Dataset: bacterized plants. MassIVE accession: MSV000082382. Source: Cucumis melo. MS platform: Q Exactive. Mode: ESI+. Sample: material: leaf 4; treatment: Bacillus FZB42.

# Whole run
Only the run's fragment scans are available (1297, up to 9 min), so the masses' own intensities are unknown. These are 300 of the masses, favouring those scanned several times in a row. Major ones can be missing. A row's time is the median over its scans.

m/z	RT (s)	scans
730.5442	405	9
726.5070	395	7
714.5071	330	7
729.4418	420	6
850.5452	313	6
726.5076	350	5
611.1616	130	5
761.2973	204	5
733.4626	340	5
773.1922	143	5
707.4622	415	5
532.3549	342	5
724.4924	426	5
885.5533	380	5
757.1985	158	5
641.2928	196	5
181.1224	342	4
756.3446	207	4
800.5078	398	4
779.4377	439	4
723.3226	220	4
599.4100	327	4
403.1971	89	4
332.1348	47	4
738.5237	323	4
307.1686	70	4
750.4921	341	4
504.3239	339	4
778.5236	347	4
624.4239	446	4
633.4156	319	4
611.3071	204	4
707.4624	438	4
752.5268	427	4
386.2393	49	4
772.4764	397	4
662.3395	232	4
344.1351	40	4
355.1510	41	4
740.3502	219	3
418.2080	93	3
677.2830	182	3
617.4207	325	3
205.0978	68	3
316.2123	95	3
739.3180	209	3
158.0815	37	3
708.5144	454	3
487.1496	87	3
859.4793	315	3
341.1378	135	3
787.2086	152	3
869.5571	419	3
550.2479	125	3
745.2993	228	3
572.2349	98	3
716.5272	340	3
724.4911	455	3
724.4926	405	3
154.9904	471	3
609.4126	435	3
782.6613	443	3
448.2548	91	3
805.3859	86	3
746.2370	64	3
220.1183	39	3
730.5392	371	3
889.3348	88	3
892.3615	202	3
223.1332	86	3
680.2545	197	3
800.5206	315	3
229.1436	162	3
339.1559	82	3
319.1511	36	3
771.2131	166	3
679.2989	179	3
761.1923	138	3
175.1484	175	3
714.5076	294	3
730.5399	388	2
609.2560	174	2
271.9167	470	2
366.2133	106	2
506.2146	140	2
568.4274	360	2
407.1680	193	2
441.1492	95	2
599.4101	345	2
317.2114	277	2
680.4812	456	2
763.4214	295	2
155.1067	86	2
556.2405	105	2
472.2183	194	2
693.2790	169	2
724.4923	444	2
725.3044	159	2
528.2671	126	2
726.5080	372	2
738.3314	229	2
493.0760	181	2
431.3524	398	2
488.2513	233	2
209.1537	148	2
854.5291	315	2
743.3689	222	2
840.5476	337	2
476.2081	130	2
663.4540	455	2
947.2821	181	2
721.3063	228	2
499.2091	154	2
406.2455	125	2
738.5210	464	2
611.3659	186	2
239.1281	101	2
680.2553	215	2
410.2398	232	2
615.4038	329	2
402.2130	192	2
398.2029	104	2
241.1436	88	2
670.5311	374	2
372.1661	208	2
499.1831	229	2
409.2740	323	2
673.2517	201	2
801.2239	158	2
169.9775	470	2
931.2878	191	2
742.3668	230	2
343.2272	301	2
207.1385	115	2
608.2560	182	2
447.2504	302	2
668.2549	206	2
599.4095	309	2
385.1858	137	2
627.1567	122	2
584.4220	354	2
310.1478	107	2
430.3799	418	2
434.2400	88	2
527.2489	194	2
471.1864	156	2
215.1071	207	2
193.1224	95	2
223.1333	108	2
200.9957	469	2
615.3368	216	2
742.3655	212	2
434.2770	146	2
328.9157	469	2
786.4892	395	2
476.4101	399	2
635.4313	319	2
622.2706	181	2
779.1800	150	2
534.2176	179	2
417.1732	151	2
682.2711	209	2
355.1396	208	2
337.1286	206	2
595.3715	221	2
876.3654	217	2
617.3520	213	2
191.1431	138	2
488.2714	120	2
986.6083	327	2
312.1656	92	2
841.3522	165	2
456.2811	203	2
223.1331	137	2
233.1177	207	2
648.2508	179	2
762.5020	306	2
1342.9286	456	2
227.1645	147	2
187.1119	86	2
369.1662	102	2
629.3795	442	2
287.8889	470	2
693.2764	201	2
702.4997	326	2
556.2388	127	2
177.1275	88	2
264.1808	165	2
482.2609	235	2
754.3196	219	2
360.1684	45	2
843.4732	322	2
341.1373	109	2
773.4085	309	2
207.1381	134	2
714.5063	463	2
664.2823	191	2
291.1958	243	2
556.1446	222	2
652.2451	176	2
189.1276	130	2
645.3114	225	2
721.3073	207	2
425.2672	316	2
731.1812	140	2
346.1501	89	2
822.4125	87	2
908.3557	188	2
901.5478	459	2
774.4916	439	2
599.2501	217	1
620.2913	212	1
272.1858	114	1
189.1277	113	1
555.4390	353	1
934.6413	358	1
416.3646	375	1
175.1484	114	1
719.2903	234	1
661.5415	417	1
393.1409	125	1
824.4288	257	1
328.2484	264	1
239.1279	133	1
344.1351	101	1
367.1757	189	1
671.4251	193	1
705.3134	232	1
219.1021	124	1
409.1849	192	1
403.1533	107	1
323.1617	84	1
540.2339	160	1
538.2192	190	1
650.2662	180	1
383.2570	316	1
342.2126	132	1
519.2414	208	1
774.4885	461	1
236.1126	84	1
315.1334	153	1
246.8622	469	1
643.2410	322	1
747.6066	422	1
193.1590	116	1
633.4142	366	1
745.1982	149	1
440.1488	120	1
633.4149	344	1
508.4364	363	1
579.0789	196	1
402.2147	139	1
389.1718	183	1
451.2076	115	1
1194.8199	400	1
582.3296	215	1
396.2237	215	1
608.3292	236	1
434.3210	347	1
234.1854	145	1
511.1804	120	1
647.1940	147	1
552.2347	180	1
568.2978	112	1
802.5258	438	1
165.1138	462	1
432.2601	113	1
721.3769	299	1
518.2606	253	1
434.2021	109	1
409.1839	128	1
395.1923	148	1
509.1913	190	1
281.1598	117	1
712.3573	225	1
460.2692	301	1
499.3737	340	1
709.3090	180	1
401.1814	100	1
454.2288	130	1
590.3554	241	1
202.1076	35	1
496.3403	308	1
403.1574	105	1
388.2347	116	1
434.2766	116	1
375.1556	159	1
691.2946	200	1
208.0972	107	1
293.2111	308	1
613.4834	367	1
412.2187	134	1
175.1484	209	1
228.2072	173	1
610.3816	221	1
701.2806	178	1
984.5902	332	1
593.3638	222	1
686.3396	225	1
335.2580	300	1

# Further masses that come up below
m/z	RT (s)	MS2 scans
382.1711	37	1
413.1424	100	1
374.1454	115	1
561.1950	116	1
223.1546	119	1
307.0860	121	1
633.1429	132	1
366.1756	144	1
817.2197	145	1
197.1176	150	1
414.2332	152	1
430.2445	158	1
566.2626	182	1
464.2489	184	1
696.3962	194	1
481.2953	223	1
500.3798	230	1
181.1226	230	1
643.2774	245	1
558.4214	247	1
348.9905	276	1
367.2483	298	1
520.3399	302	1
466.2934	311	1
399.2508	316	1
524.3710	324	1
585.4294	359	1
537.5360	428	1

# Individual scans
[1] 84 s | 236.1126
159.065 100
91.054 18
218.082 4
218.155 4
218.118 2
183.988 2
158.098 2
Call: [M+NH4]+ of C9H14O6, probably triacetin, CC(=O)OCC(COC(C)=O)OC(C)=O.
Peak assignments:
  159.065: C7H11O4+ (loss of C2H7NO2)
  91.054: C7H7+
Structure candidates for C9H14O6 [M+NH4]+, most likely first:
  0.87 triacetin, CC(=O)OCC(COC(C)=O)OC(C)=O
  0.04 1,1-diacetyloxypropan-2-yl acetate, CC(=O)OC(C)C(OC(C)=O)OC(C)=O
  0.09 something else

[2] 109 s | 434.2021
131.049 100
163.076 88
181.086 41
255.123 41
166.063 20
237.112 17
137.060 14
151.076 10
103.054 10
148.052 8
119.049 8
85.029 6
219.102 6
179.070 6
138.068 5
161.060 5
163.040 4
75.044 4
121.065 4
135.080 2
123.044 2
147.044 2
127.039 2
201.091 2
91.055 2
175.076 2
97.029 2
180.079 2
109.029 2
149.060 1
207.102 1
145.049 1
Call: Tentatively COc1cc(C=CCO)ccc1OC(CO)COC1OC(CO)C(O)C(O)C1O or a related isomer (C19H28O10, [M+NH4]+).
Peak assignments:
  255.123: C13H19O5+
  237.112: C13H17O4+
  219.102: C13H15O3+
  181.086: C10H13O3+
  179.070: C10H11O3+
  166.063: C9H10O3+•
  163.076: C10H11O2+
  163.040: C9H7O3+
  161.060: C10H9O2+
  151.076: C9H11O2+
  137.060: C8H9O2+
  131.049: C9H7O+
  119.049: C8H7O+
  103.054: C8H7+
  85.029: C4H5O2+
Structure candidates for C19H28O10 [M+NH4]+, most likely first:
  0.28 COc1cc(C=CCO)ccc1OC(CO)COC1OC(CO)C(O)C(O)C1O
  0.13 COc1cc(C=CCOC(CO)COC2OC(CO)C(O)C(O)C2O)ccc1O
  0.59 something else

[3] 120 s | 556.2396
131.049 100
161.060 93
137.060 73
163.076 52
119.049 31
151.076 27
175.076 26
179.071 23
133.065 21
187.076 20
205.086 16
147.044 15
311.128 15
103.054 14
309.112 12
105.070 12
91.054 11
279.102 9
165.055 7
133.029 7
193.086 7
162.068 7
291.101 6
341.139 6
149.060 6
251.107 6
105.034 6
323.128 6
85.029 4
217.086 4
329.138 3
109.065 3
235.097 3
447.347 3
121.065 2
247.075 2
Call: Tentatively COc1cc(C(OC2OC(CO)C(O)C(O)C2O)C(CO)Oc2ccc(C=CCO)cc2OC)ccc1O or a related isomer (C26H34O12, [M+NH4]+).
Peak assignments:
  291.101: C19H15O3+
  279.102: C18H15O3+
  251.107: C17H15O2+
  217.086: C13H13O3+
  205.086: C12H13O3+
  193.086: C11H13O3+
  187.076: C12H11O2+
  179.071: C10H11O3+
  175.076: C11H11O2+
  165.055: C9H9O3+
  163.076: C10H11O2+
  161.060: C10H9O2+
  151.076: C9H11O2+
  149.060: C9H9O2+
  147.044: C9H7O2+
  137.060: C8H9O2+
  133.065: C9H9O+
  133.029: C8H5O2+
  131.049: C9H7O+
  119.049: C8H7O+
  105.070: C8H9+
  105.034: C7H5O+
  103.054: C8H7+
  91.054: C7H7+
  85.029: C4H5O2+

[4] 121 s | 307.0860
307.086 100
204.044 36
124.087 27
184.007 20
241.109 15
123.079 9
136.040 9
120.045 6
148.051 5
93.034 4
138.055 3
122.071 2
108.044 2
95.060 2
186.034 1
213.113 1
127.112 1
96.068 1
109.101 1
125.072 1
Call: [M+H]+ of C13H14N4O3S, probably Cc1cc(C)nc(NS(=O)(=O)c2ccc(NC=O)cc2)n1.
Peak assignments:
  307.086: C13H15N4O3S+ precursor
  241.109: C13H13N4O+ (loss of H2O2S)
  204.044: C6H10N3O3S+
  184.007: C7H6NO3S+ (*S(=O)(=O)c1ccc(NC=O)cc1)
  148.051: C7H6N3O+
  138.055: C7H8NO2+
  136.040: C7H6NO2+
  124.087: C6H10N3+ (*Nc1nc(C)cc(C)n1)
  123.079: C6H9N3+•
  122.071: C6H8N3+ (*Nc1nc(C)cc(C)n1)
  120.045: C7H6NO+ (*c1ccc(NC=O)cc1)
  108.044: C6H6NO+
  95.060: C5H7N2+
  93.034: C6H5O+
Structure candidates for C13H14N4O3S [M+H]+, most likely first:
  0.73 Cc1cc(C)nc(NS(=O)(=O)c2ccc(NC=O)cc2)n1
  0.27 something else

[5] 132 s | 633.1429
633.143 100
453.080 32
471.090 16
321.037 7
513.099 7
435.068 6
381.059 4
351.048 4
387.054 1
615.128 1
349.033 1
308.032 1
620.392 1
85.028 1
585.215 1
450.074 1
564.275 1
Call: Tentatively Lutonarin, O=c1cc(-c2ccc(O)c(O)c2)oc2cc(OC3OC(CO)C(O)C(O)C3O)c(C3OC(CO)C(O)C(O)C3O)c(O)c12 or a related isomer (C27H30O16, [M+Na]+). Class: Flavonoids.
Peak assignments:
  633.143: C27H30NaO16+ precursor
  513.099: C23H22NaO12+
  471.090: C21H20NaO11+
  453.080: C21H18NaO10+
  435.068: C21H16NaO9+
  321.037: C16H10NaO6+
Structure candidates for C27H30O16 [M+Na]+, most likely first:
  0.20 Lutonarin, O=c1cc(-c2ccc(O)c(O)c2)oc2cc(OC3OC(CO)C(O)C(O)C3O)c(C3OC(CO)C(O)C(O)C3O)c(O)c12
  0.06 Meloside L, O=c1cc(-c2ccc(O)c(O)c2)oc2cc(O)c(C3OC(CO)C(O)C(O)C3OC3OC(CO)C(O)C(O)C3O)c(O)c12
  0.04 2''-O-Galactopyranosylorientin, O=c1cc(-c2ccc(O)c(O)c2)oc2c(C3OC(CO)C(O)C(O)C3OC3OC(CO)C(O)C(O)C3O)c(O)cc(O)c12
  0.70 something else

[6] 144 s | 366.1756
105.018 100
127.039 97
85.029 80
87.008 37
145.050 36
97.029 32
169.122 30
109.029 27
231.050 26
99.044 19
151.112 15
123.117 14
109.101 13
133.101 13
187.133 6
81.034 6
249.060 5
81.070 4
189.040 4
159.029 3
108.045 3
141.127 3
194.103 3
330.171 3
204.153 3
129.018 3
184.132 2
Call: Tentatively CCC=CCCOC1OC(COC(=O)CC(=O)O)C(O)C(O)C1O or a related isomer (C15H24O9, [M+NH4]+).
Peak assignments:
  249.060: C9H13O8+
  187.133: C10H19O3+
  169.122: C10H17O2+
  151.112: C10H15O+
  145.050: C6H9O4+
  133.101: C10H13+
  127.039: C6H7O3+
  123.117: C9H15+
  109.101: C8H13+
  109.029: C6H5O2+
  105.018: C3H5O4+
  99.044: C5H7O2+
  97.029: C5H5O2+
  87.008: C3H3O3+
  85.029: C4H5O2+
  81.070: C6H9+
  81.034: C5H5O+
Structure candidates for C15H24O9 [M+NH4]+, most likely first:
  0.43 CCC=CCCOC1OC(COC(=O)CC(=O)O)C(O)C(O)C1O
  0.57 something else

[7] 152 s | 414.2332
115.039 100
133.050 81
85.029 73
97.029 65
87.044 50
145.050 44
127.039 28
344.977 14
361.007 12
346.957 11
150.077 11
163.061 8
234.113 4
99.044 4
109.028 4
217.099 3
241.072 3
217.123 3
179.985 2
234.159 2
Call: Tentatively hexyl 6-O-pentopyranosylhexopyranoside, CCCCCCOC1OC(COC2OCC(O)C(O)C2O)C(O)C(O)C1O or a related isomer (C17H32O10, [M+NH4]+). Class: Fatty Acyls.
Peak assignments:
  163.061: C6H11O5+
  150.077: C5H12NO4+
  145.050: C6H9O4+
  133.050: C5H9O4+
  127.039: C6H7O3+
  115.039: C5H7O3+
  109.028: C6H5O2+
  99.044: C5H7O2+
  97.029: C5H5O2+
  87.044: C4H7O2+
  85.029: C4H5O2+
Structure candidates for C17H32O10 [M+NH4]+, most likely first:
  0.42 hexyl 6-O-pentopyranosylhexopyranoside, CCCCCCOC1OC(COC2OCC(O)C(O)C2O)C(O)C(O)C1O
  0.09 1-Hexanol arabinosylglucoside, CCCCCCOC1OC(COC2OC(CO)C(O)C2O)C(O)C(O)C1O
  0.49 something else

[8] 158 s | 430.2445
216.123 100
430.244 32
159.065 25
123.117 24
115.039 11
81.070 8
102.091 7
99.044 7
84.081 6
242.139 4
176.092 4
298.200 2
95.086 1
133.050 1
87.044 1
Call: [M+H]+ of C21H35NO8, probably COC(=O)CCC(=O)OCCN1C(C)(C)CC(OC(=O)CCC(=O)OC)CC1(C)C. Class: Carboxylic acids and derivatives.
Peak assignments:
  430.244: C21H36NO8+ precursor
  242.139: C12H20NO4+
  216.123: C10H18NO4+
  176.092: C7H14NO4+
  159.065: C7H11O4+ (*CCOC(=O)CCC(=O)OC)
  123.117: C9H15+
  115.039: C5H7O3+ (*C(=O)CCC(=O)OC)
  102.091: C5H12NO+
  99.044: C5H7O2+
  84.081: C5H10N+ tetrahydropyridinium (piperidine type)
  81.070: C6H9+
Structure candidates for C21H35NO8 [M+H]+, most likely first:
  0.78 COC(=O)CCC(=O)OCCN1C(C)(C)CC(OC(=O)CCC(=O)OC)CC1(C)C
  0.22 something else

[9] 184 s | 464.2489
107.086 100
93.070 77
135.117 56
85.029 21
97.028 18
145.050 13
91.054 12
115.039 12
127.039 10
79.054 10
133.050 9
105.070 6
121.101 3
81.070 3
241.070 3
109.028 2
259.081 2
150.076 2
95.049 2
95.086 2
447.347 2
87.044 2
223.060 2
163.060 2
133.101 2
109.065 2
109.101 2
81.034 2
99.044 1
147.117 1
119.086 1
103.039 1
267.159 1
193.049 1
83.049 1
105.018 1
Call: C21H34O10, [M+NH4]+: CC1(C)C2CC=C(COC3OC(COC4OCC(O)(CO)C4O)C(O)C(O)C3O)C1C2 or an isomer (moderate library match). The isomer [(1S,5R)-6,6-Dimethylbicyclo[3.1.1]hept-2-en-2-yl]methyl 6-O-alpha-L-arabinopyranosyl-beta-D-glucopyranoside (CC1(C)C2CC=C(COC3OC(COC4OCC(O)C(O)C4O)C(O)C(O)C3O)C1C2) fits about as well. Belongs to Lipids and lipid-like molecules / Prenol lipids.
Peak assignments:
  267.159: C15H23O4+
  259.081: C11H15O7+
  241.070: C11H13O6+
  163.060: C6H11O5+
  150.076: C5H12NO4+
  147.117: C11H15+
  145.050: C6H9O4+
  135.117: C10H15+
  133.050: C5H9O4+
  127.039: C6H7O3+
  119.086: C9H11+
  115.039: C5H7O3+
  109.028: C6H5O2+
  107.086: C8H11+
  105.070: C8H9+
  97.028: C5H5O2+
  95.086: C7H11+
  93.070: C7H9+
  91.054: C7H7+
  87.044: C4H7O2+
  85.029: C4H5O2+
  79.054: C6H7+

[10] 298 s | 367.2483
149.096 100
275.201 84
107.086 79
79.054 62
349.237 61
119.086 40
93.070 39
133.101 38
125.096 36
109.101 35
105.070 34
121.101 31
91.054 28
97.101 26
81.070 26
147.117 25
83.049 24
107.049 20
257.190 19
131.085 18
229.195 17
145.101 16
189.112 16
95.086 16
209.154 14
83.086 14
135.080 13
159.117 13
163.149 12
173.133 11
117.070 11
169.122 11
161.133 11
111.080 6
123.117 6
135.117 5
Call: A weak lead: MG 18:4;O, C21H34O5, [M+H]+.
Peak assignments:
  349.237: C21H33O4+ (loss of H2O)
  275.201: C18H27O2+ (loss of C3H8O3)
  257.190: C18H25O+
  229.195: C17H25+
  209.154: C13H21O2+
  189.112: C9H17O4+
  173.133: C13H17+
  169.122: C10H17O2+
  163.149: C12H19+
  161.133: C12H17+
  159.117: C12H15+
  149.096: C10H13O+
  147.117: C11H15+
  145.101: C11H13+
  135.117: C10H15+
  135.080: C9H11O+
  133.101: C10H13+
  131.085: C10H11+
  125.096: C8H13O+
  123.117: C9H15+
  121.101: C9H13+
  119.086: C9H11+
  117.070: C9H9+
  111.080: C7H11O+
  109.101: C8H13+
  107.086: C8H11+
  107.049: C7H7O+
  105.070: C8H9+
  97.101: C7H13+
  95.086: C7H11+
  93.070: C7H9+
  91.054: C7H7+
  83.086: C6H11+
  83.049: C5H7O+
  81.070: C6H9+
  79.054: C6H7+

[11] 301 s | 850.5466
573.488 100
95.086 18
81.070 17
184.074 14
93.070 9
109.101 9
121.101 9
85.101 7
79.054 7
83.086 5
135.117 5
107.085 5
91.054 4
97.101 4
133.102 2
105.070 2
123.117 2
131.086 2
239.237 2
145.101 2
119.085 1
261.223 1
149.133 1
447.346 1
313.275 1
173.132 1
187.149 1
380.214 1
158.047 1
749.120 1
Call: Lipid: PI 34:3 (C43H77O13P, [M+NH4]+).
Peak assignments:
  573.488: C37H65O4+
  135.117: C10H15+
  121.101: C9H13+
  109.101: C8H13+
  107.085: C8H11+
  95.086: C7H11+
  93.070: C7H9+
  85.101: C6H13+
  83.086: C6H11+
  81.070: C6H9+
  79.054: C6H7+

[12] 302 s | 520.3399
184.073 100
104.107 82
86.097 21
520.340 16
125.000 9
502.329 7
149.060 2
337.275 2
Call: Fragments are those of a lysophosphatidylcholine. Mass fits LPC 18:2, C26H50NO7P, as [M+H]+.
Peak assignments:
  520.340: C26H51NO7P+ precursor
  502.329: C26H49NO6P+ (loss of H2O)
  184.073: C5H15NO4P+
  125.000: C2H6O4P+
  104.107: C5H14NO+
  86.097: C5H12N+

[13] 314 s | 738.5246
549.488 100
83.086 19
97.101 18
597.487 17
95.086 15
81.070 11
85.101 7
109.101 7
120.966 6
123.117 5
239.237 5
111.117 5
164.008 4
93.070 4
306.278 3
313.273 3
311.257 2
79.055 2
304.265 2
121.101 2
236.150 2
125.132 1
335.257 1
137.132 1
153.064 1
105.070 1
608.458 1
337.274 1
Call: Fragments are those of a phosphatidylglycerol (or its isomer BMP). Mass fits PG 32:1, C38H73O10P, as [M+NH4]+.
Peak assignments:
  597.487: C32H70O7P+
  549.488: C35H65O4+
  239.237: C16H31O+
  123.117: C9H15+
  111.117: C8H15+
  109.101: C8H13+
  97.101: C7H13+
  95.086: C7H11+
  85.101: C6H13+
  83.086: C6H11+
  81.070: C6H9+

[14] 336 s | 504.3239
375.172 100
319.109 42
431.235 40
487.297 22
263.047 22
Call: Tentatively CC(C)(C)c1cc2c(c(C(C)(C)C)c1)OP(=O)(O)Oc1c(cc(C(C)(C)C)cc1C(C)(C)C)C2 (C29H43O4P, [M+NH4]+).
Peak assignments:
  487.297: C29H44O4P+ (loss of NH3)
  431.235: C25H36O4P+ (loss of C4H11N)
  375.172: C21H28O4P+
  319.109: C17H20O4P+
  263.047: C13H12O4P+
Structure candidates for C29H43O4P [M+NH4]+, most likely first:
  0.63 CC(C)(C)c1cc2c(c(C(C)(C)C)c1)OP(=O)(O)Oc1c(cc(C(C)(C)C)cc1C(C)(C)C)C2
  0.37 something else

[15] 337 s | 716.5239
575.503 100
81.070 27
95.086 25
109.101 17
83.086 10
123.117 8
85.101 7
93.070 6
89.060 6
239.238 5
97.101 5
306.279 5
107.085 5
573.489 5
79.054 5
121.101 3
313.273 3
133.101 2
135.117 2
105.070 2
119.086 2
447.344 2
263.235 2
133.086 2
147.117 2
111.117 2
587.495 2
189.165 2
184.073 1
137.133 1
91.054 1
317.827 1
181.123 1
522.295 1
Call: Lipid: PE 34:2 (C39H74NO8P, [M+H]+). Only the total of carbons and double bonds is known.
Peak assignments:
  575.503: C37H67O4+
  573.489: C37H65O4+
  306.279: C20H36NO+
  239.238: C16H31O+
  123.117: C9H15+
  109.101: C8H13+
  107.085: C8H11+
  97.101: C7H13+
  95.086: C7H11+
  93.070: C7H9+
  85.101: C6H13+
  83.086: C6H11+
  81.070: C6H9+
  79.054: C6H7+

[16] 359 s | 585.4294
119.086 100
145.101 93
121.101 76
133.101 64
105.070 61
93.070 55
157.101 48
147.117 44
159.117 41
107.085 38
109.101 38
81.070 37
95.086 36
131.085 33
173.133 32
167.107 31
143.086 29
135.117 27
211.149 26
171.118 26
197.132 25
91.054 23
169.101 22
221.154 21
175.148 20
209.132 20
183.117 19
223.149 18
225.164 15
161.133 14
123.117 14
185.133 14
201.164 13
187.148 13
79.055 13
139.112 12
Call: C40H56O3, [M+H]+: Antheraxanthin or an isomer (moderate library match). CC(C=CC=C(C)C=CC1=C(C)CC(O)CC1(C)C)=CC=CC=C(C)C=CC=C(C)C=CC12OC1(C)CC(O)CC2(C)C.
Peak assignments:
  225.164: C17H21+
  223.149: C17H19+
  221.154: C14H21O2+
  211.149: C16H19+
  209.132: C16H17+
  201.164: C15H21+
  197.132: C15H17+
  187.148: C14H19+
  185.133: C14H17+
  183.117: C14H15+
  175.148: C13H19+
  173.133: C13H17+
  171.118: C13H15+
  169.101: C13H13+
  161.133: C12H17+
  159.117: C12H15+
  157.101: C12H13+
  147.117: C11H15+
  145.101: C11H13+
  143.086: C11H11+
  135.117: C10H15+
  133.101: C10H13+
  131.085: C10H11+
  121.101: C9H13+
  119.086: C9H11+
  109.101: C8H13+
  107.085: C8H11+
  105.070: C8H9+
  95.086: C7H11+
  93.070: C7H9+

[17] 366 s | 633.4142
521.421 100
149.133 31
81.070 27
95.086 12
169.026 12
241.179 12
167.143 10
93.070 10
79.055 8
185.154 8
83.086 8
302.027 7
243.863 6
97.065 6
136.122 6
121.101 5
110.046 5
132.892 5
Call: A weak lead: PA 30:2;O, C33H61O9P, [M+H]+.
Peak assignments:
  521.421: C32H57O5+
  241.179: C14H25O3+
  185.154: C11H21O2+
  169.026: C4H10O5P+
  167.143: C11H19O+
  149.133: C11H17+
  121.101: C9H13+
  97.065: C6H9O+
  95.086: C7H11+
  93.070: C7H9+
  83.086: C6H11+
  81.070: C6H9+
  79.055: C6H7+

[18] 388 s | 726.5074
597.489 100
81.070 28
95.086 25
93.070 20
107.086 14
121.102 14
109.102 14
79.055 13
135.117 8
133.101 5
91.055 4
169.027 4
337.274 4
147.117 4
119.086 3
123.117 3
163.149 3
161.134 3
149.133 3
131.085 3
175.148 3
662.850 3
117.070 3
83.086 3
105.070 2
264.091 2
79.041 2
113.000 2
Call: Tentatively CCC=CCC=CCC=CCCCCCCCC(=O)OC(COC(=O)CCCCCCCC=CCC=CCCCCC)COP(=O)(O)OC or a related isomer (C40H69O8P, [M+NH4]+). Class: Glycerophospholipids.
Peak assignments:
  169.027: C4H10O5P+
  135.117: C10H15+
  133.101: C10H13+
  121.102: C9H13+
  109.102: C8H13+
  107.086: C8H11+
  95.086: C7H11+
  93.070: C7H9+
  91.055: C7H7+
  81.070: C6H9+
  79.055: C6H7+

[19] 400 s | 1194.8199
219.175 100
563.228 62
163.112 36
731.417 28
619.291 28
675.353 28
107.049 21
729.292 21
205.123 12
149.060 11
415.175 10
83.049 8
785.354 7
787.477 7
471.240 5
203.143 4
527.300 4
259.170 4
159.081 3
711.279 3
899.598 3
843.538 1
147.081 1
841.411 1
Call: [M+NH4]+ of C73H108O12, probably Antioxidant 1010, CC(C)(C)c1cc(CCC(=O)OCC(COC(=O)CCc2cc(C(C)(C)C)c(O)c(C(C)(C)C)c2)(COC(=O)CCc2cc(C(C)(C)C)c(O)c(C(C)(C)C)c2)COC(=O)CCc2cc(C(C)(C)C)c(O)c(C(C)(C)C)c2)cc(C(C)(C)C)c1O.
Peak assignments:
  787.477: C48H67O9+
  785.354: C45H53O12+
  731.417: C44H59O9+
  729.292: C41H45O12+
  675.353: C40H51O9+
  471.240: C27H35O7+
  415.175: C23H27O7+
  219.175: C15H23O+ (*Cc1cc(C(C)(C)C)c(O)c(C(C)(C)C)c1)
  205.123: C13H17O2+
  163.112: C11H15O+
  149.060: C9H9O2+
  107.049: C7H7O+ hydroxybenzyl
  83.049: C5H7O+
Structure candidates for C73H108O12 [M+NH4]+, most likely first:
  0.85 Antioxidant 1010, CC(C)(C)c1cc(CCC(=O)OCC(COC(=O)CCc2cc(C(C)(C)C)c(O)c(C(C)(C)C)c2)(COC(=O)CCc2cc(C(C)(C)C)c(O)c(C(C)(C)C)c2)COC(=O)CCc2cc(C(C)(C)C)c(O)c(C(C)(C)C)c2)cc(C(C)(C)C)c1O
  0.15 something else

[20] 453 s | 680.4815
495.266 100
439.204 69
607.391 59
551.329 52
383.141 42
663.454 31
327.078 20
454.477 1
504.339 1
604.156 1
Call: [M+NH4]+ of C42H63O4P, probably Tris(2,4-di-tert-butylphenyl)phosphate, CC(C)(C)c1ccc(OP(=O)(Oc2ccc(C(C)(C)C)cc2C(C)(C)C)Oc2ccc(C(C)(C)C)cc2C(C)(C)C)c(C(C)(C)C)c1. Class: Organic phosphoric acids and derivatives.
Peak assignments:
  663.454: C42H64O4P+ (loss of NH3)
  607.391: C38H56O4P+ (loss of C4H11N)
  551.329: C34H48O4P+
  495.266: C30H40O4P+
  439.204: C26H32O4P+
  383.141: C22H24O4P+
  327.078: C18H16O4P+
Structure candidates for C42H63O4P [M+NH4]+, most likely first:
  0.84 Tris(2,4-di-tert-butylphenyl)phosphate, CC(C)(C)c1ccc(OP(=O)(Oc2ccc(C(C)(C)C)cc2C(C)(C)C)Oc2ccc(C(C)(C)C)cc2C(C)(C)C)c(C(C)(C)C)c1
  0.16 something else

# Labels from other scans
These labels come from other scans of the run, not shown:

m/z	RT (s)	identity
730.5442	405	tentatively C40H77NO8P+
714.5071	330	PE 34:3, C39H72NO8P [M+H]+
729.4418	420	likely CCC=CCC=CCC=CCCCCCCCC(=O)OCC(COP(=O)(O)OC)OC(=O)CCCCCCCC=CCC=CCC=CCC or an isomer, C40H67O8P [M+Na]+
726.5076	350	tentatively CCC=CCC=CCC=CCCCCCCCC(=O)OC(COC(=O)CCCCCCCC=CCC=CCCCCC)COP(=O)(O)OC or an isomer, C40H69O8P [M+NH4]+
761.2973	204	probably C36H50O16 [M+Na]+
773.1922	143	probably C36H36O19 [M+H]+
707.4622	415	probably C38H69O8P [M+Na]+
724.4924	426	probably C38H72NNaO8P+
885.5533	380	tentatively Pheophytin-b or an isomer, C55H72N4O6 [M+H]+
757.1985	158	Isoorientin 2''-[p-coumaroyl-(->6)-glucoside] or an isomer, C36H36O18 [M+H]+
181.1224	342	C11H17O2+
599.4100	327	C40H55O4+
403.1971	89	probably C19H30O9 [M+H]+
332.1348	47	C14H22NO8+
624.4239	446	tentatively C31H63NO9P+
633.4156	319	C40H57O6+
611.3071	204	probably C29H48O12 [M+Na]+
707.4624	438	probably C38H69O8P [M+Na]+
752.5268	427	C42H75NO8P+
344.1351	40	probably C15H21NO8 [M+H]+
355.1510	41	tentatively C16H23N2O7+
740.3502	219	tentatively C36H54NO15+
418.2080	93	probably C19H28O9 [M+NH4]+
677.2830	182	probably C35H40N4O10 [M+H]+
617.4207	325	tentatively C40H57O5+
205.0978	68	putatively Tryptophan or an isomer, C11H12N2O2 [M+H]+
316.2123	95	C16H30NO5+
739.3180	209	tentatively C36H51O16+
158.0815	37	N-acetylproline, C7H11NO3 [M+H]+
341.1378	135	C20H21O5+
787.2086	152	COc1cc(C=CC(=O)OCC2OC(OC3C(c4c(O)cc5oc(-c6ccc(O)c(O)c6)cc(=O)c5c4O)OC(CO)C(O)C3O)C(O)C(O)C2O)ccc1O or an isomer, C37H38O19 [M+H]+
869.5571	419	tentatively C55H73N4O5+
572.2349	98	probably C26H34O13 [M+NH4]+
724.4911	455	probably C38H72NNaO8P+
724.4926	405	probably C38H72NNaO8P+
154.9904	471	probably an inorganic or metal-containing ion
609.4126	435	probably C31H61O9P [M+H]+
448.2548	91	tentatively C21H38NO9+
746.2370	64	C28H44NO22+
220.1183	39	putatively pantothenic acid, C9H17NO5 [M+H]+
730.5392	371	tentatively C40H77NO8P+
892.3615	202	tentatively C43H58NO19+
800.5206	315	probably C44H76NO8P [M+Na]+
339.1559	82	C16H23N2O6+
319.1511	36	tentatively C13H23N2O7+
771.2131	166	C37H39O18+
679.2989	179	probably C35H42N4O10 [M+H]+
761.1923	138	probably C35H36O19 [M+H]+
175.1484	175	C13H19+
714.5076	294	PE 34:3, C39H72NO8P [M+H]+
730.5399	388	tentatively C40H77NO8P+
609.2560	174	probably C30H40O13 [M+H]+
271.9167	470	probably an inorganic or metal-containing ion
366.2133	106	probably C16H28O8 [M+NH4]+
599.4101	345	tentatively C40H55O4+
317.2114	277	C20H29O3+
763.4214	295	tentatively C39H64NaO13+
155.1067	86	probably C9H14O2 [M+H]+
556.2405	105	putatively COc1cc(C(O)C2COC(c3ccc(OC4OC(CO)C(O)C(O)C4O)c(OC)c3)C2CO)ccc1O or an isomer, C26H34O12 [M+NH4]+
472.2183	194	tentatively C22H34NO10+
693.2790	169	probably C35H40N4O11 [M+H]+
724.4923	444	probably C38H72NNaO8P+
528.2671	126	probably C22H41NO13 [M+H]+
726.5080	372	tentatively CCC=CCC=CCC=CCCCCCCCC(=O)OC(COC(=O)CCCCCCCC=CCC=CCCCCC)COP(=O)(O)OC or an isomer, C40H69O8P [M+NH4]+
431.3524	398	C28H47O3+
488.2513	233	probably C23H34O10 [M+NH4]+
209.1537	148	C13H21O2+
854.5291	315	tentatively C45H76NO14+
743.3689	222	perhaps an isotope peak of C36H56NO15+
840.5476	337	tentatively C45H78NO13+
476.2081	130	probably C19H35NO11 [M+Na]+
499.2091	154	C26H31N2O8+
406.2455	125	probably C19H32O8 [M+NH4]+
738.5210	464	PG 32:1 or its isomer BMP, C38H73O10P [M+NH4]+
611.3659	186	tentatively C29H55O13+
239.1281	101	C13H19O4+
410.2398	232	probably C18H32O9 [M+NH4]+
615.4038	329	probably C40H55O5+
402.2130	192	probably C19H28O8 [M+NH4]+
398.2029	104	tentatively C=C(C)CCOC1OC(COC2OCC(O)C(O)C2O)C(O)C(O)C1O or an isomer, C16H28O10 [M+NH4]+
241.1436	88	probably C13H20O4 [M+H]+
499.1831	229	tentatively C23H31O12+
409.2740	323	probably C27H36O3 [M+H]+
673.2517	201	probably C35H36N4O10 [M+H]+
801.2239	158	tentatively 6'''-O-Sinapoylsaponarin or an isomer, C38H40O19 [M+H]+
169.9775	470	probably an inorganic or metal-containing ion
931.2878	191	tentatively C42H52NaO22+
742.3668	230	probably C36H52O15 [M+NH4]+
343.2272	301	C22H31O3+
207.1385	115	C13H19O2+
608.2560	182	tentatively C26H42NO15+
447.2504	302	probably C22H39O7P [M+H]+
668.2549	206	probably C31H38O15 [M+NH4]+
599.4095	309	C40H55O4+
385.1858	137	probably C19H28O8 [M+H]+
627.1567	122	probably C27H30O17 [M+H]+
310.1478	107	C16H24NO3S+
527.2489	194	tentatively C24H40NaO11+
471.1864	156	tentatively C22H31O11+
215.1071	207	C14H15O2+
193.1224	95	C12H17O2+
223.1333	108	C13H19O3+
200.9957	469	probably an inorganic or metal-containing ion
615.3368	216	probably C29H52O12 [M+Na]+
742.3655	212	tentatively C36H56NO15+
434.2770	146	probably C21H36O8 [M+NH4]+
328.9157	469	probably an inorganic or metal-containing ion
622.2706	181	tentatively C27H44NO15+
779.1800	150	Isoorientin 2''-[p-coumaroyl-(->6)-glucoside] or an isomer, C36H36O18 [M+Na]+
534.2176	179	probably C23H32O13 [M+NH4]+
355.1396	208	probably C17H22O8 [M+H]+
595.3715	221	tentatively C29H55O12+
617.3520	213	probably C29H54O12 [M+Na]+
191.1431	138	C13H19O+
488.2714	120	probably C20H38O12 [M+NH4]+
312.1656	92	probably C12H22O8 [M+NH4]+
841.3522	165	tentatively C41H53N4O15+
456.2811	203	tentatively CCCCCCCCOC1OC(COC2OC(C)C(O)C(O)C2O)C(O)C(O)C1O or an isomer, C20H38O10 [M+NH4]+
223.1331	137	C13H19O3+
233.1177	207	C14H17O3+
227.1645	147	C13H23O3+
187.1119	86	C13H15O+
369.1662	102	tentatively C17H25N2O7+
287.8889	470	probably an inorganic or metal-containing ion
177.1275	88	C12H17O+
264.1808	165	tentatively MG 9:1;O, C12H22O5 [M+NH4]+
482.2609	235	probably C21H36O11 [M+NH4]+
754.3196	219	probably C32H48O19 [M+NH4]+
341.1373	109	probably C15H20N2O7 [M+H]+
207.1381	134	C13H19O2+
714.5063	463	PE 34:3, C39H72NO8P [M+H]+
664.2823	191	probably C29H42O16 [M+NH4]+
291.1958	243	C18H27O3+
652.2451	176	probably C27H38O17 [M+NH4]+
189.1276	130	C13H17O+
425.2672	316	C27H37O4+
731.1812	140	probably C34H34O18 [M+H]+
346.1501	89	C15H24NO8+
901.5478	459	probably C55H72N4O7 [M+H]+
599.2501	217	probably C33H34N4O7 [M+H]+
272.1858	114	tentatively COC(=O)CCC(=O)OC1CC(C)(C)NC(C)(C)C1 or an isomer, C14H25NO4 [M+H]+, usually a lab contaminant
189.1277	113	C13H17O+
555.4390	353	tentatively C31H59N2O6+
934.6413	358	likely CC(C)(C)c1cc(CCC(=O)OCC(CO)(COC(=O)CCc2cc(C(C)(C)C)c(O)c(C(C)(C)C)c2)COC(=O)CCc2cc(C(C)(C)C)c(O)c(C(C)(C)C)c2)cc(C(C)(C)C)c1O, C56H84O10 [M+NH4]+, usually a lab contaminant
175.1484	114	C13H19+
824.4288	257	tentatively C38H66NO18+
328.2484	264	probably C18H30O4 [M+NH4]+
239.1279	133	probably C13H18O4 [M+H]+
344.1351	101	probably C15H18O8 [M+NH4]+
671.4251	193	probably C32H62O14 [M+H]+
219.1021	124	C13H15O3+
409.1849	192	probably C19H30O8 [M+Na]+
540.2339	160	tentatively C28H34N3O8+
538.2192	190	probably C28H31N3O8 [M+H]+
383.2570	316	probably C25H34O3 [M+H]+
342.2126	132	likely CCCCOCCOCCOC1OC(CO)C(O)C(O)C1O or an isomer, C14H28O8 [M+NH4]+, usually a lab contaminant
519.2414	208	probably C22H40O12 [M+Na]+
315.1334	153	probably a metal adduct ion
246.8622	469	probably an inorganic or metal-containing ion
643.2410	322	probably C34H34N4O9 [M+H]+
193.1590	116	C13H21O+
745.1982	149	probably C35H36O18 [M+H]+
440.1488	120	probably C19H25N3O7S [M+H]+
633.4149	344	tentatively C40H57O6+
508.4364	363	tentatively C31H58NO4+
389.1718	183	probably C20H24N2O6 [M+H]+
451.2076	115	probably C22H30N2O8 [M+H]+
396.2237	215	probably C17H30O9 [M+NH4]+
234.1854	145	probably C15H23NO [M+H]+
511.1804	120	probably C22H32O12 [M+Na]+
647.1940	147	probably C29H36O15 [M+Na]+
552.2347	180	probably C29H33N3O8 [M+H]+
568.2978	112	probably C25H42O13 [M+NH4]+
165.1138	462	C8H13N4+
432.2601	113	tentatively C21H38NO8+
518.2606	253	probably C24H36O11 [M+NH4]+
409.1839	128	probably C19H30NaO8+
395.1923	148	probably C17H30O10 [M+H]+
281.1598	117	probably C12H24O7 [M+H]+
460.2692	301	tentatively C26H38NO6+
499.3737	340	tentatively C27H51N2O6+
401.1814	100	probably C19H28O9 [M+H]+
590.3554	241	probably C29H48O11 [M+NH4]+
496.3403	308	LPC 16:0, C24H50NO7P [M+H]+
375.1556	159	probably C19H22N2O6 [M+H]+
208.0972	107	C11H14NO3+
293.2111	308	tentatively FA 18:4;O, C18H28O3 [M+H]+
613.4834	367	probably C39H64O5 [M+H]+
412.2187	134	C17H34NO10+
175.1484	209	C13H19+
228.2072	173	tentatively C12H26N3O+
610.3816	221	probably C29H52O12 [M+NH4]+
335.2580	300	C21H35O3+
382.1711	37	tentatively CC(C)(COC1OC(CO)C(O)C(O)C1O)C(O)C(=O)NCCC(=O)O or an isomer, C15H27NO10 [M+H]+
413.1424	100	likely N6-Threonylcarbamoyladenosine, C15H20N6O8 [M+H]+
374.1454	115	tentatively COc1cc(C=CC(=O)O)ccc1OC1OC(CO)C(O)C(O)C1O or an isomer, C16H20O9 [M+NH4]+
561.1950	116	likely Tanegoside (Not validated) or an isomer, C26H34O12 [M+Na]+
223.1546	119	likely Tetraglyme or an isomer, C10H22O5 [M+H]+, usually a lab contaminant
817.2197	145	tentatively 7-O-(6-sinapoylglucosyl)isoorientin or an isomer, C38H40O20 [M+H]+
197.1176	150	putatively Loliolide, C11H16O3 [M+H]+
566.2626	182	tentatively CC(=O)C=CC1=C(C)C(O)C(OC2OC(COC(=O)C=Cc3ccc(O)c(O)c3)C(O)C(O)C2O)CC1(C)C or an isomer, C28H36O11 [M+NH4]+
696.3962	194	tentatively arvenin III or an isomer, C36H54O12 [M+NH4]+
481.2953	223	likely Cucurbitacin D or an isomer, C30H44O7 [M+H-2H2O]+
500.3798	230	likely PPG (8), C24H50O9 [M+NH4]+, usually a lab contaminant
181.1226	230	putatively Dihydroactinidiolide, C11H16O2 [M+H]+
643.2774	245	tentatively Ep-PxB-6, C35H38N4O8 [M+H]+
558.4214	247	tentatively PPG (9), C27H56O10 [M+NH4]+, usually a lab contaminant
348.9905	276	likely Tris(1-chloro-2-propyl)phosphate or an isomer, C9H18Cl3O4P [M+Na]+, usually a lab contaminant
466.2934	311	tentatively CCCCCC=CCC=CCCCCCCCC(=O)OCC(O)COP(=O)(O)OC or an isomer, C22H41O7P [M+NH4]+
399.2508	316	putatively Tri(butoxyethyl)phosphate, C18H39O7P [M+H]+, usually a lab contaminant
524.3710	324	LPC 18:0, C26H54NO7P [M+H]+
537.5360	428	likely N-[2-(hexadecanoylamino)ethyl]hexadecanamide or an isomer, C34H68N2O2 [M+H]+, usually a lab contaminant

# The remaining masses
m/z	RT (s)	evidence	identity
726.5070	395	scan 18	tentatively CCC=CCC=CCC=CCCCCCCCC(=O)OC(COC(=O)CCCCCCCC=CCC=CCCCCC)COP(=O)(O)OC or an isomer, C40H69O8P [M+NH4]+
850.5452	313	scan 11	PI 34:3, C43H77O13P [M+NH4]+
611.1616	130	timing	probably [M+H]+ of the molecule that gives 633.1429 (tentatively Lutonarin or an isomer)
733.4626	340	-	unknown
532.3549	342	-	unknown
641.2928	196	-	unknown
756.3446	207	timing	probably [M+NH4]+ of the molecule that gives 761.2973 (C36H50O16)
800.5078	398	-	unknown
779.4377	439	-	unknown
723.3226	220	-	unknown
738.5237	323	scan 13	PG 32:1 or its isomer BMP, C38H73O10P [M+NH4]+
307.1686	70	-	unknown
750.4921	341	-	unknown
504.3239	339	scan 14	tentatively CC(C)(C)c1cc2c(c(C(C)(C)C)c1)OP(=O)(O)Oc1c(cc(C(C)(C)C)cc1C(C)(C)C)C2, C29H43O4P [M+NH4]+, usually a lab contaminant
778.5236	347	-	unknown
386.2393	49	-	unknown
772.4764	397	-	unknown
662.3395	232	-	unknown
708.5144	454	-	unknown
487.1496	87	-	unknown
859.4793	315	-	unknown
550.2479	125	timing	probably [M+Na]+ of the molecule that gives 528.2671 (C22H41NO13)
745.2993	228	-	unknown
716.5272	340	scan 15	PE 34:2, C39H74NO8P [M+H]+
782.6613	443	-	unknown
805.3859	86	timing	probably [2M+H]+ of the molecule that gives 403.1971 (C19H30O9)
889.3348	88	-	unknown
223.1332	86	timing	probably [M+H-H2O]+ of the molecule that gives 241.1436 (C13H20O4)
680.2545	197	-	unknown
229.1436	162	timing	probably [M+H-H2O]+ of the molecule that gives 264.1808 (tentatively MG 9:1;O)
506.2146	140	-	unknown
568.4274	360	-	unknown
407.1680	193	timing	probably [M+Na]+ of the molecule that gives 402.2130 (C19H28O8)
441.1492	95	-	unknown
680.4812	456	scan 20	likely Tris(2,4-di-tert-butylphenyl)phosphate, C42H63O4P [M+NH4]+, usually a lab contaminant
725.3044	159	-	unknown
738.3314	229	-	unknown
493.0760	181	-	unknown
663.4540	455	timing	probably [M+H]+ of the molecule that gives 680.4812 (likely Tris(2,4-di-tert-butylphenyl)phosphate), usually a lab contaminant
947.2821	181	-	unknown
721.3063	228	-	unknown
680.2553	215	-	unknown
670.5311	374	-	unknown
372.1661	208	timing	probably [M+NH4]+ of the molecule that gives 355.1396 (C17H22O8)
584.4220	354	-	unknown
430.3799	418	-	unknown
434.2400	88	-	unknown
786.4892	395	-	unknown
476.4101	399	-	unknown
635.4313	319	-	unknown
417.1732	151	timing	probably [M+Na]+ of the molecule that gives 395.1923 (C17H30O10)
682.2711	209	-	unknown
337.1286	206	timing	probably [M+H-H2O]+ of the molecule that gives 355.1396 (C17H22O8)
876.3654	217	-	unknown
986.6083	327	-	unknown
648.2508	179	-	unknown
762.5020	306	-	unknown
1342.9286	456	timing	probably [2M+NH4]+ of the molecule that gives 680.4812 (likely Tris(2,4-di-tert-butylphenyl)phosphate), usually a lab contaminant
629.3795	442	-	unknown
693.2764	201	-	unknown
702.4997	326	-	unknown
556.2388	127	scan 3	tentatively COc1cc(C(OC2OC(CO)C(O)C(O)C2O)C(CO)Oc2ccc(C=CCO)cc2OC)ccc1O or an isomer, C26H34O12 [M+NH4]+
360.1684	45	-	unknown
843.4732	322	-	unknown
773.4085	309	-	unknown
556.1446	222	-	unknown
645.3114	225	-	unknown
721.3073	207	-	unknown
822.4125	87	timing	probably [2M+NH4]+ of the molecule that gives 403.1971 (C19H30O9)
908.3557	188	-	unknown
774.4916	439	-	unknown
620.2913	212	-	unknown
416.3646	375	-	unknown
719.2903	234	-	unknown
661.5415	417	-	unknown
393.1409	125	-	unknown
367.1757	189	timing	probably [M+H-H2O]+ of the molecule that gives 402.2130 (C19H28O8)
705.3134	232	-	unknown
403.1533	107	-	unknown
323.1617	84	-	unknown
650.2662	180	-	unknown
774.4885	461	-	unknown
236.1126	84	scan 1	likely triacetin, C9H14O6 [M+NH4]+
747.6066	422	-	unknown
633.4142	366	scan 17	tentatively PA 30:2;O, C33H61O9P [M+H]+
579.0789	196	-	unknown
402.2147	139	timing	probably [M+NH4]+ of the molecule that gives 385.1858 (C19H28O8)
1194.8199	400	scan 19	likely Antioxidant 1010, C73H108O12 [M+NH4]+, usually a lab contaminant
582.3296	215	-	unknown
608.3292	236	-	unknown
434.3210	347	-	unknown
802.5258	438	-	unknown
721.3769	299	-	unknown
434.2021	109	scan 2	tentatively COc1cc(C=CCO)ccc1OC(CO)COC1OC(CO)C(O)C(O)C1O or an isomer, C19H28O10 [M+NH4]+
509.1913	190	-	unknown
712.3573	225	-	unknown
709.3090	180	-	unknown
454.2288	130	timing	probably [M+H]+ of the molecule that gives 476.2081 (C19H35NO11)
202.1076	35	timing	probably [M+H-H2O]+ of the molecule that gives 220.1183 (putatively pantothenic acid)
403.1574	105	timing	probably [M+Na]+ of the molecule that gives 398.2029 (tentatively C=C(C)CCOC1OC(COC2OCC(O)C(O)C2O)C(O)C(O)C1O or an isomer)
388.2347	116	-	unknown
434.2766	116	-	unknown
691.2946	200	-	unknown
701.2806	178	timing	probably [M+Na]+ of the molecule that gives 679.2989 (C35H42N4O10)
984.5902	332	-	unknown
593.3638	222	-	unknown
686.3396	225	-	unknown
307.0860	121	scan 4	likely Cc1cc(C)nc(NS(=O)(=O)c2ccc(NC=O)cc2)n1, C13H14N4O3S [M+H]+
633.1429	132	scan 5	tentatively Lutonarin or an isomer, C27H30O16 [M+Na]+
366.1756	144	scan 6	tentatively CCC=CCCOC1OC(COC(=O)CC(=O)O)C(O)C(O)C1O or an isomer, C15H24O9 [M+NH4]+
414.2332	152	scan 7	tentatively hexyl 6-O-pentopyranosylhexopyranoside or an isomer, C17H32O10 [M+NH4]+
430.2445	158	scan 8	likely COC(=O)CCC(=O)OCCN1C(C)(C)CC(OC(=O)CCC(=O)OC)CC1(C)C, C21H35NO8 [M+H]+, usually a lab contaminant
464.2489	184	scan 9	tentatively CC1(C)C2CC=C(COC3OC(COC4OCC(O)(CO)C4O)C(O)C(O)C3O)C1C2 or an isomer, C21H34O10 [M+NH4]+
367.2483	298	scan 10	tentatively MG 18:4;O, C21H34O5 [M+H]+
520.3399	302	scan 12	LPC 18:2, C26H50NO7P [M+H]+
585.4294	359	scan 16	tentatively Antheraxanthin or an isomer, C40H56O3 [M+H]+

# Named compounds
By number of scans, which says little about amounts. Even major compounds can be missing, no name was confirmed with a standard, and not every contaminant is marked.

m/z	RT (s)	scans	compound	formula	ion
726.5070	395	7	tentatively CCC=CCC=CCC=CCCCCCCCC(=O)OC(COC(=O)CCCCCCCC=CCC=CCCCCC)COP(=O)(O)OC or an isomer	C40H69O8P	[M+NH4]+
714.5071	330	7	PE 34:3	C39H72NO8P	[M+H]+
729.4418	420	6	likely CCC=CCC=CCC=CCCCCCCCC(=O)OCC(COP(=O)(O)OC)OC(=O)CCCCCCCC=CCC=CCC=CCC or an isomer	C40H67O8P	[M+Na]+
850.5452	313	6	PI 34:3	C43H77O13P	[M+NH4]+
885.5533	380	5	tentatively Pheophytin-b or an isomer	C55H72N4O6	[M+H]+
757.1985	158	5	Isoorientin 2''-[p-coumaroyl-(->6)-glucoside] or an isomer	C36H36O18	[M+H]+
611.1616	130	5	tentatively Lutonarin or an isomer	C27H30O16	probably [M+H]+
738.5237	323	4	PG 32:1 or its isomer BMP	C38H73O10P	[M+NH4]+
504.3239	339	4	tentatively CC(C)(C)c1cc2c(c(C(C)(C)C)c1)OP(=O)(O)Oc1c(cc(C(C)(C)C)cc1C(C)(C)C)C2, usually a lab contaminant	C29H43O4P	[M+NH4]+
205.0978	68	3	putatively Tryptophan or an isomer	C11H12N2O2	[M+H]+
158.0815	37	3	N-acetylproline	C7H11NO3	[M+H]+
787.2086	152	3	COc1cc(C=CC(=O)OCC2OC(OC3C(c4c(O)cc5oc(-c6ccc(O)c(O)c6)cc(=O)c5c4O)OC(CO)C(O)C3O)C(O)C(O)C2O)ccc1O or an isomer	C37H38O19	[M+H]+
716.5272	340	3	PE 34:2	C39H74NO8P	[M+H]+
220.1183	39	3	putatively pantothenic acid	C9H17NO5	[M+H]+
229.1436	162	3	tentatively MG 9:1;O	C12H22O5	probably [M+H-H2O]+
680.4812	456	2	likely Tris(2,4-di-tert-butylphenyl)phosphate, usually a lab contaminant	C42H63O4P	[M+NH4]+
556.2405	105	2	putatively COc1cc(C(O)C2COC(c3ccc(OC4OC(CO)C(O)C(O)C4O)c(OC)c3)C2CO)ccc1O or an isomer	C26H34O12	[M+NH4]+
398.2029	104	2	tentatively C=C(C)CCOC1OC(COC2OCC(O)C(O)C2O)C(O)C(O)C1O or an isomer	C16H28O10	[M+NH4]+
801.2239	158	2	tentatively 6'''-O-Sinapoylsaponarin or an isomer	C38H40O19	[M+H]+
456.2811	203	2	tentatively CCCCCCCCOC1OC(COC2OC(C)C(O)C(O)C2O)C(O)C(O)C1O or an isomer	C20H38O10	[M+NH4]+
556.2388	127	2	tentatively COc1cc(C(OC2OC(CO)C(O)C(O)C2O)C(CO)Oc2ccc(C=CCO)cc2OC)ccc1O or an isomer	C26H34O12	[M+NH4]+
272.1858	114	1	tentatively COC(=O)CCC(=O)OC1CC(C)(C)NC(C)(C)C1 or an isomer, usually a lab contaminant	C14H25NO4	[M+H]+
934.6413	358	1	likely CC(C)(C)c1cc(CCC(=O)OCC(CO)(COC(=O)CCc2cc(C(C)(C)C)c(O)c(C(C)(C)C)c2)COC(=O)CCc2cc(C(C)(C)C)c(O)c(C(C)(C)C)c2)cc(C(C)(C)C)c1O, usually a lab contaminant	C56H84O10	[M+NH4]+
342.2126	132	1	likely CCCCOCCOCCOC1OC(CO)C(O)C(O)C1O or an isomer, usually a lab contaminant	C14H28O8	[M+NH4]+
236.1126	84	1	likely triacetin	C9H14O6	[M+NH4]+
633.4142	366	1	tentatively PA 30:2;O	C33H61O9P	[M+H]+
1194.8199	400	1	likely Antioxidant 1010, usually a lab contaminant	C73H108O12	[M+NH4]+
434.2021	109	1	tentatively COc1cc(C=CCO)ccc1OC(CO)COC1OC(CO)C(O)C(O)C1O or an isomer	C19H28O10	[M+NH4]+
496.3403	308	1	LPC 16:0	C24H50NO7P	[M+H]+
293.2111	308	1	tentatively FA 18:4;O	C18H28O3	[M+H]+
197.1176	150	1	putatively Loliolide	C11H16O3	[M+H]+
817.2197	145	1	tentatively 7-O-(6-sinapoylglucosyl)isoorientin or an isomer	C38H40O20	[M+H]+
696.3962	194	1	tentatively arvenin III or an isomer	C36H54O12	[M+NH4]+
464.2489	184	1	tentatively CC1(C)C2CC=C(COC3OC(COC4OCC(O)(CO)C4O)C(O)C(O)C3O)C1C2 or an isomer	C21H34O10	[M+NH4]+
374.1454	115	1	tentatively COc1cc(C=CC(=O)O)ccc1OC1OC(CO)C(O)C(O)C1O or an isomer	C16H20O9	[M+NH4]+
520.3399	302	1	LPC 18:2	C26H50NO7P	[M+H]+
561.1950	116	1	likely Tanegoside (Not validated) or an isomer	C26H34O12	[M+Na]+
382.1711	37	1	tentatively CC(C)(COC1OC(CO)C(O)C(O)C1O)C(O)C(=O)NCCC(=O)O or an isomer	C15H27NO10	[M+H]+
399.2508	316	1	putatively Tri(butoxyethyl)phosphate, usually a lab contaminant	C18H39O7P	[M+H]+
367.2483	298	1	tentatively MG 18:4;O	C21H34O5	[M+H]+
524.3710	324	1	LPC 18:0	C26H54NO7P	[M+H]+
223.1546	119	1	likely Tetraglyme or an isomer, usually a lab contaminant	C10H22O5	[M+H]+
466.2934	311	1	tentatively CCCCCC=CCC=CCCCCCCCC(=O)OCC(O)COP(=O)(O)OC or an isomer	C22H41O7P	[M+NH4]+
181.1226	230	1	putatively Dihydroactinidiolide	C11H16O2	[M+H]+
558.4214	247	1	tentatively PPG (9), usually a lab contaminant	C27H56O10	[M+NH4]+
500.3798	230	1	likely PPG (8), usually a lab contaminant	C24H50O9	[M+NH4]+
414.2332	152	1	tentatively hexyl 6-O-pentopyranosylhexopyranoside or an isomer	C17H32O10	[M+NH4]+
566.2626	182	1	tentatively CC(=O)C=CC1=C(C)C(O)C(OC2OC(COC(=O)C=Cc3ccc(O)c(O)c3)C(O)C(O)C2O)CC1(C)C or an isomer	C28H36O11	[M+NH4]+
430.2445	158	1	likely COC(=O)CCC(=O)OCCN1C(C)(C)CC(OC(=O)CCC(=O)OC)CC1(C)C, usually a lab contaminant	C21H35NO8	[M+H]+
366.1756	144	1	tentatively CCC=CCCOC1OC(COC(=O)CC(=O)O)C(O)C(O)C1O or an isomer	C15H24O9	[M+NH4]+
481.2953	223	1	likely Cucurbitacin D or an isomer	C30H44O7	[M+H-2H2O]+
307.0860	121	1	likely Cc1cc(C)nc(NS(=O)(=O)c2ccc(NC=O)cc2)n1	C13H14N4O3S	[M+H]+
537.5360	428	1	likely N-[2-(hexadecanoylamino)ethyl]hexadecanamide or an isomer, usually a lab contaminant	C34H68N2O2	[M+H]+
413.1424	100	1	likely N6-Threonylcarbamoyladenosine	C15H20N6O8	[M+H]+
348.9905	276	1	likely Tris(1-chloro-2-propyl)phosphate or an isomer, usually a lab contaminant	C9H18Cl3O4P	[M+Na]+
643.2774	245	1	tentatively Ep-PxB-6	C35H38N4O8	[M+H]+
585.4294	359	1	tentatively Antheraxanthin or an isomer	C40H56O3	[M+H]+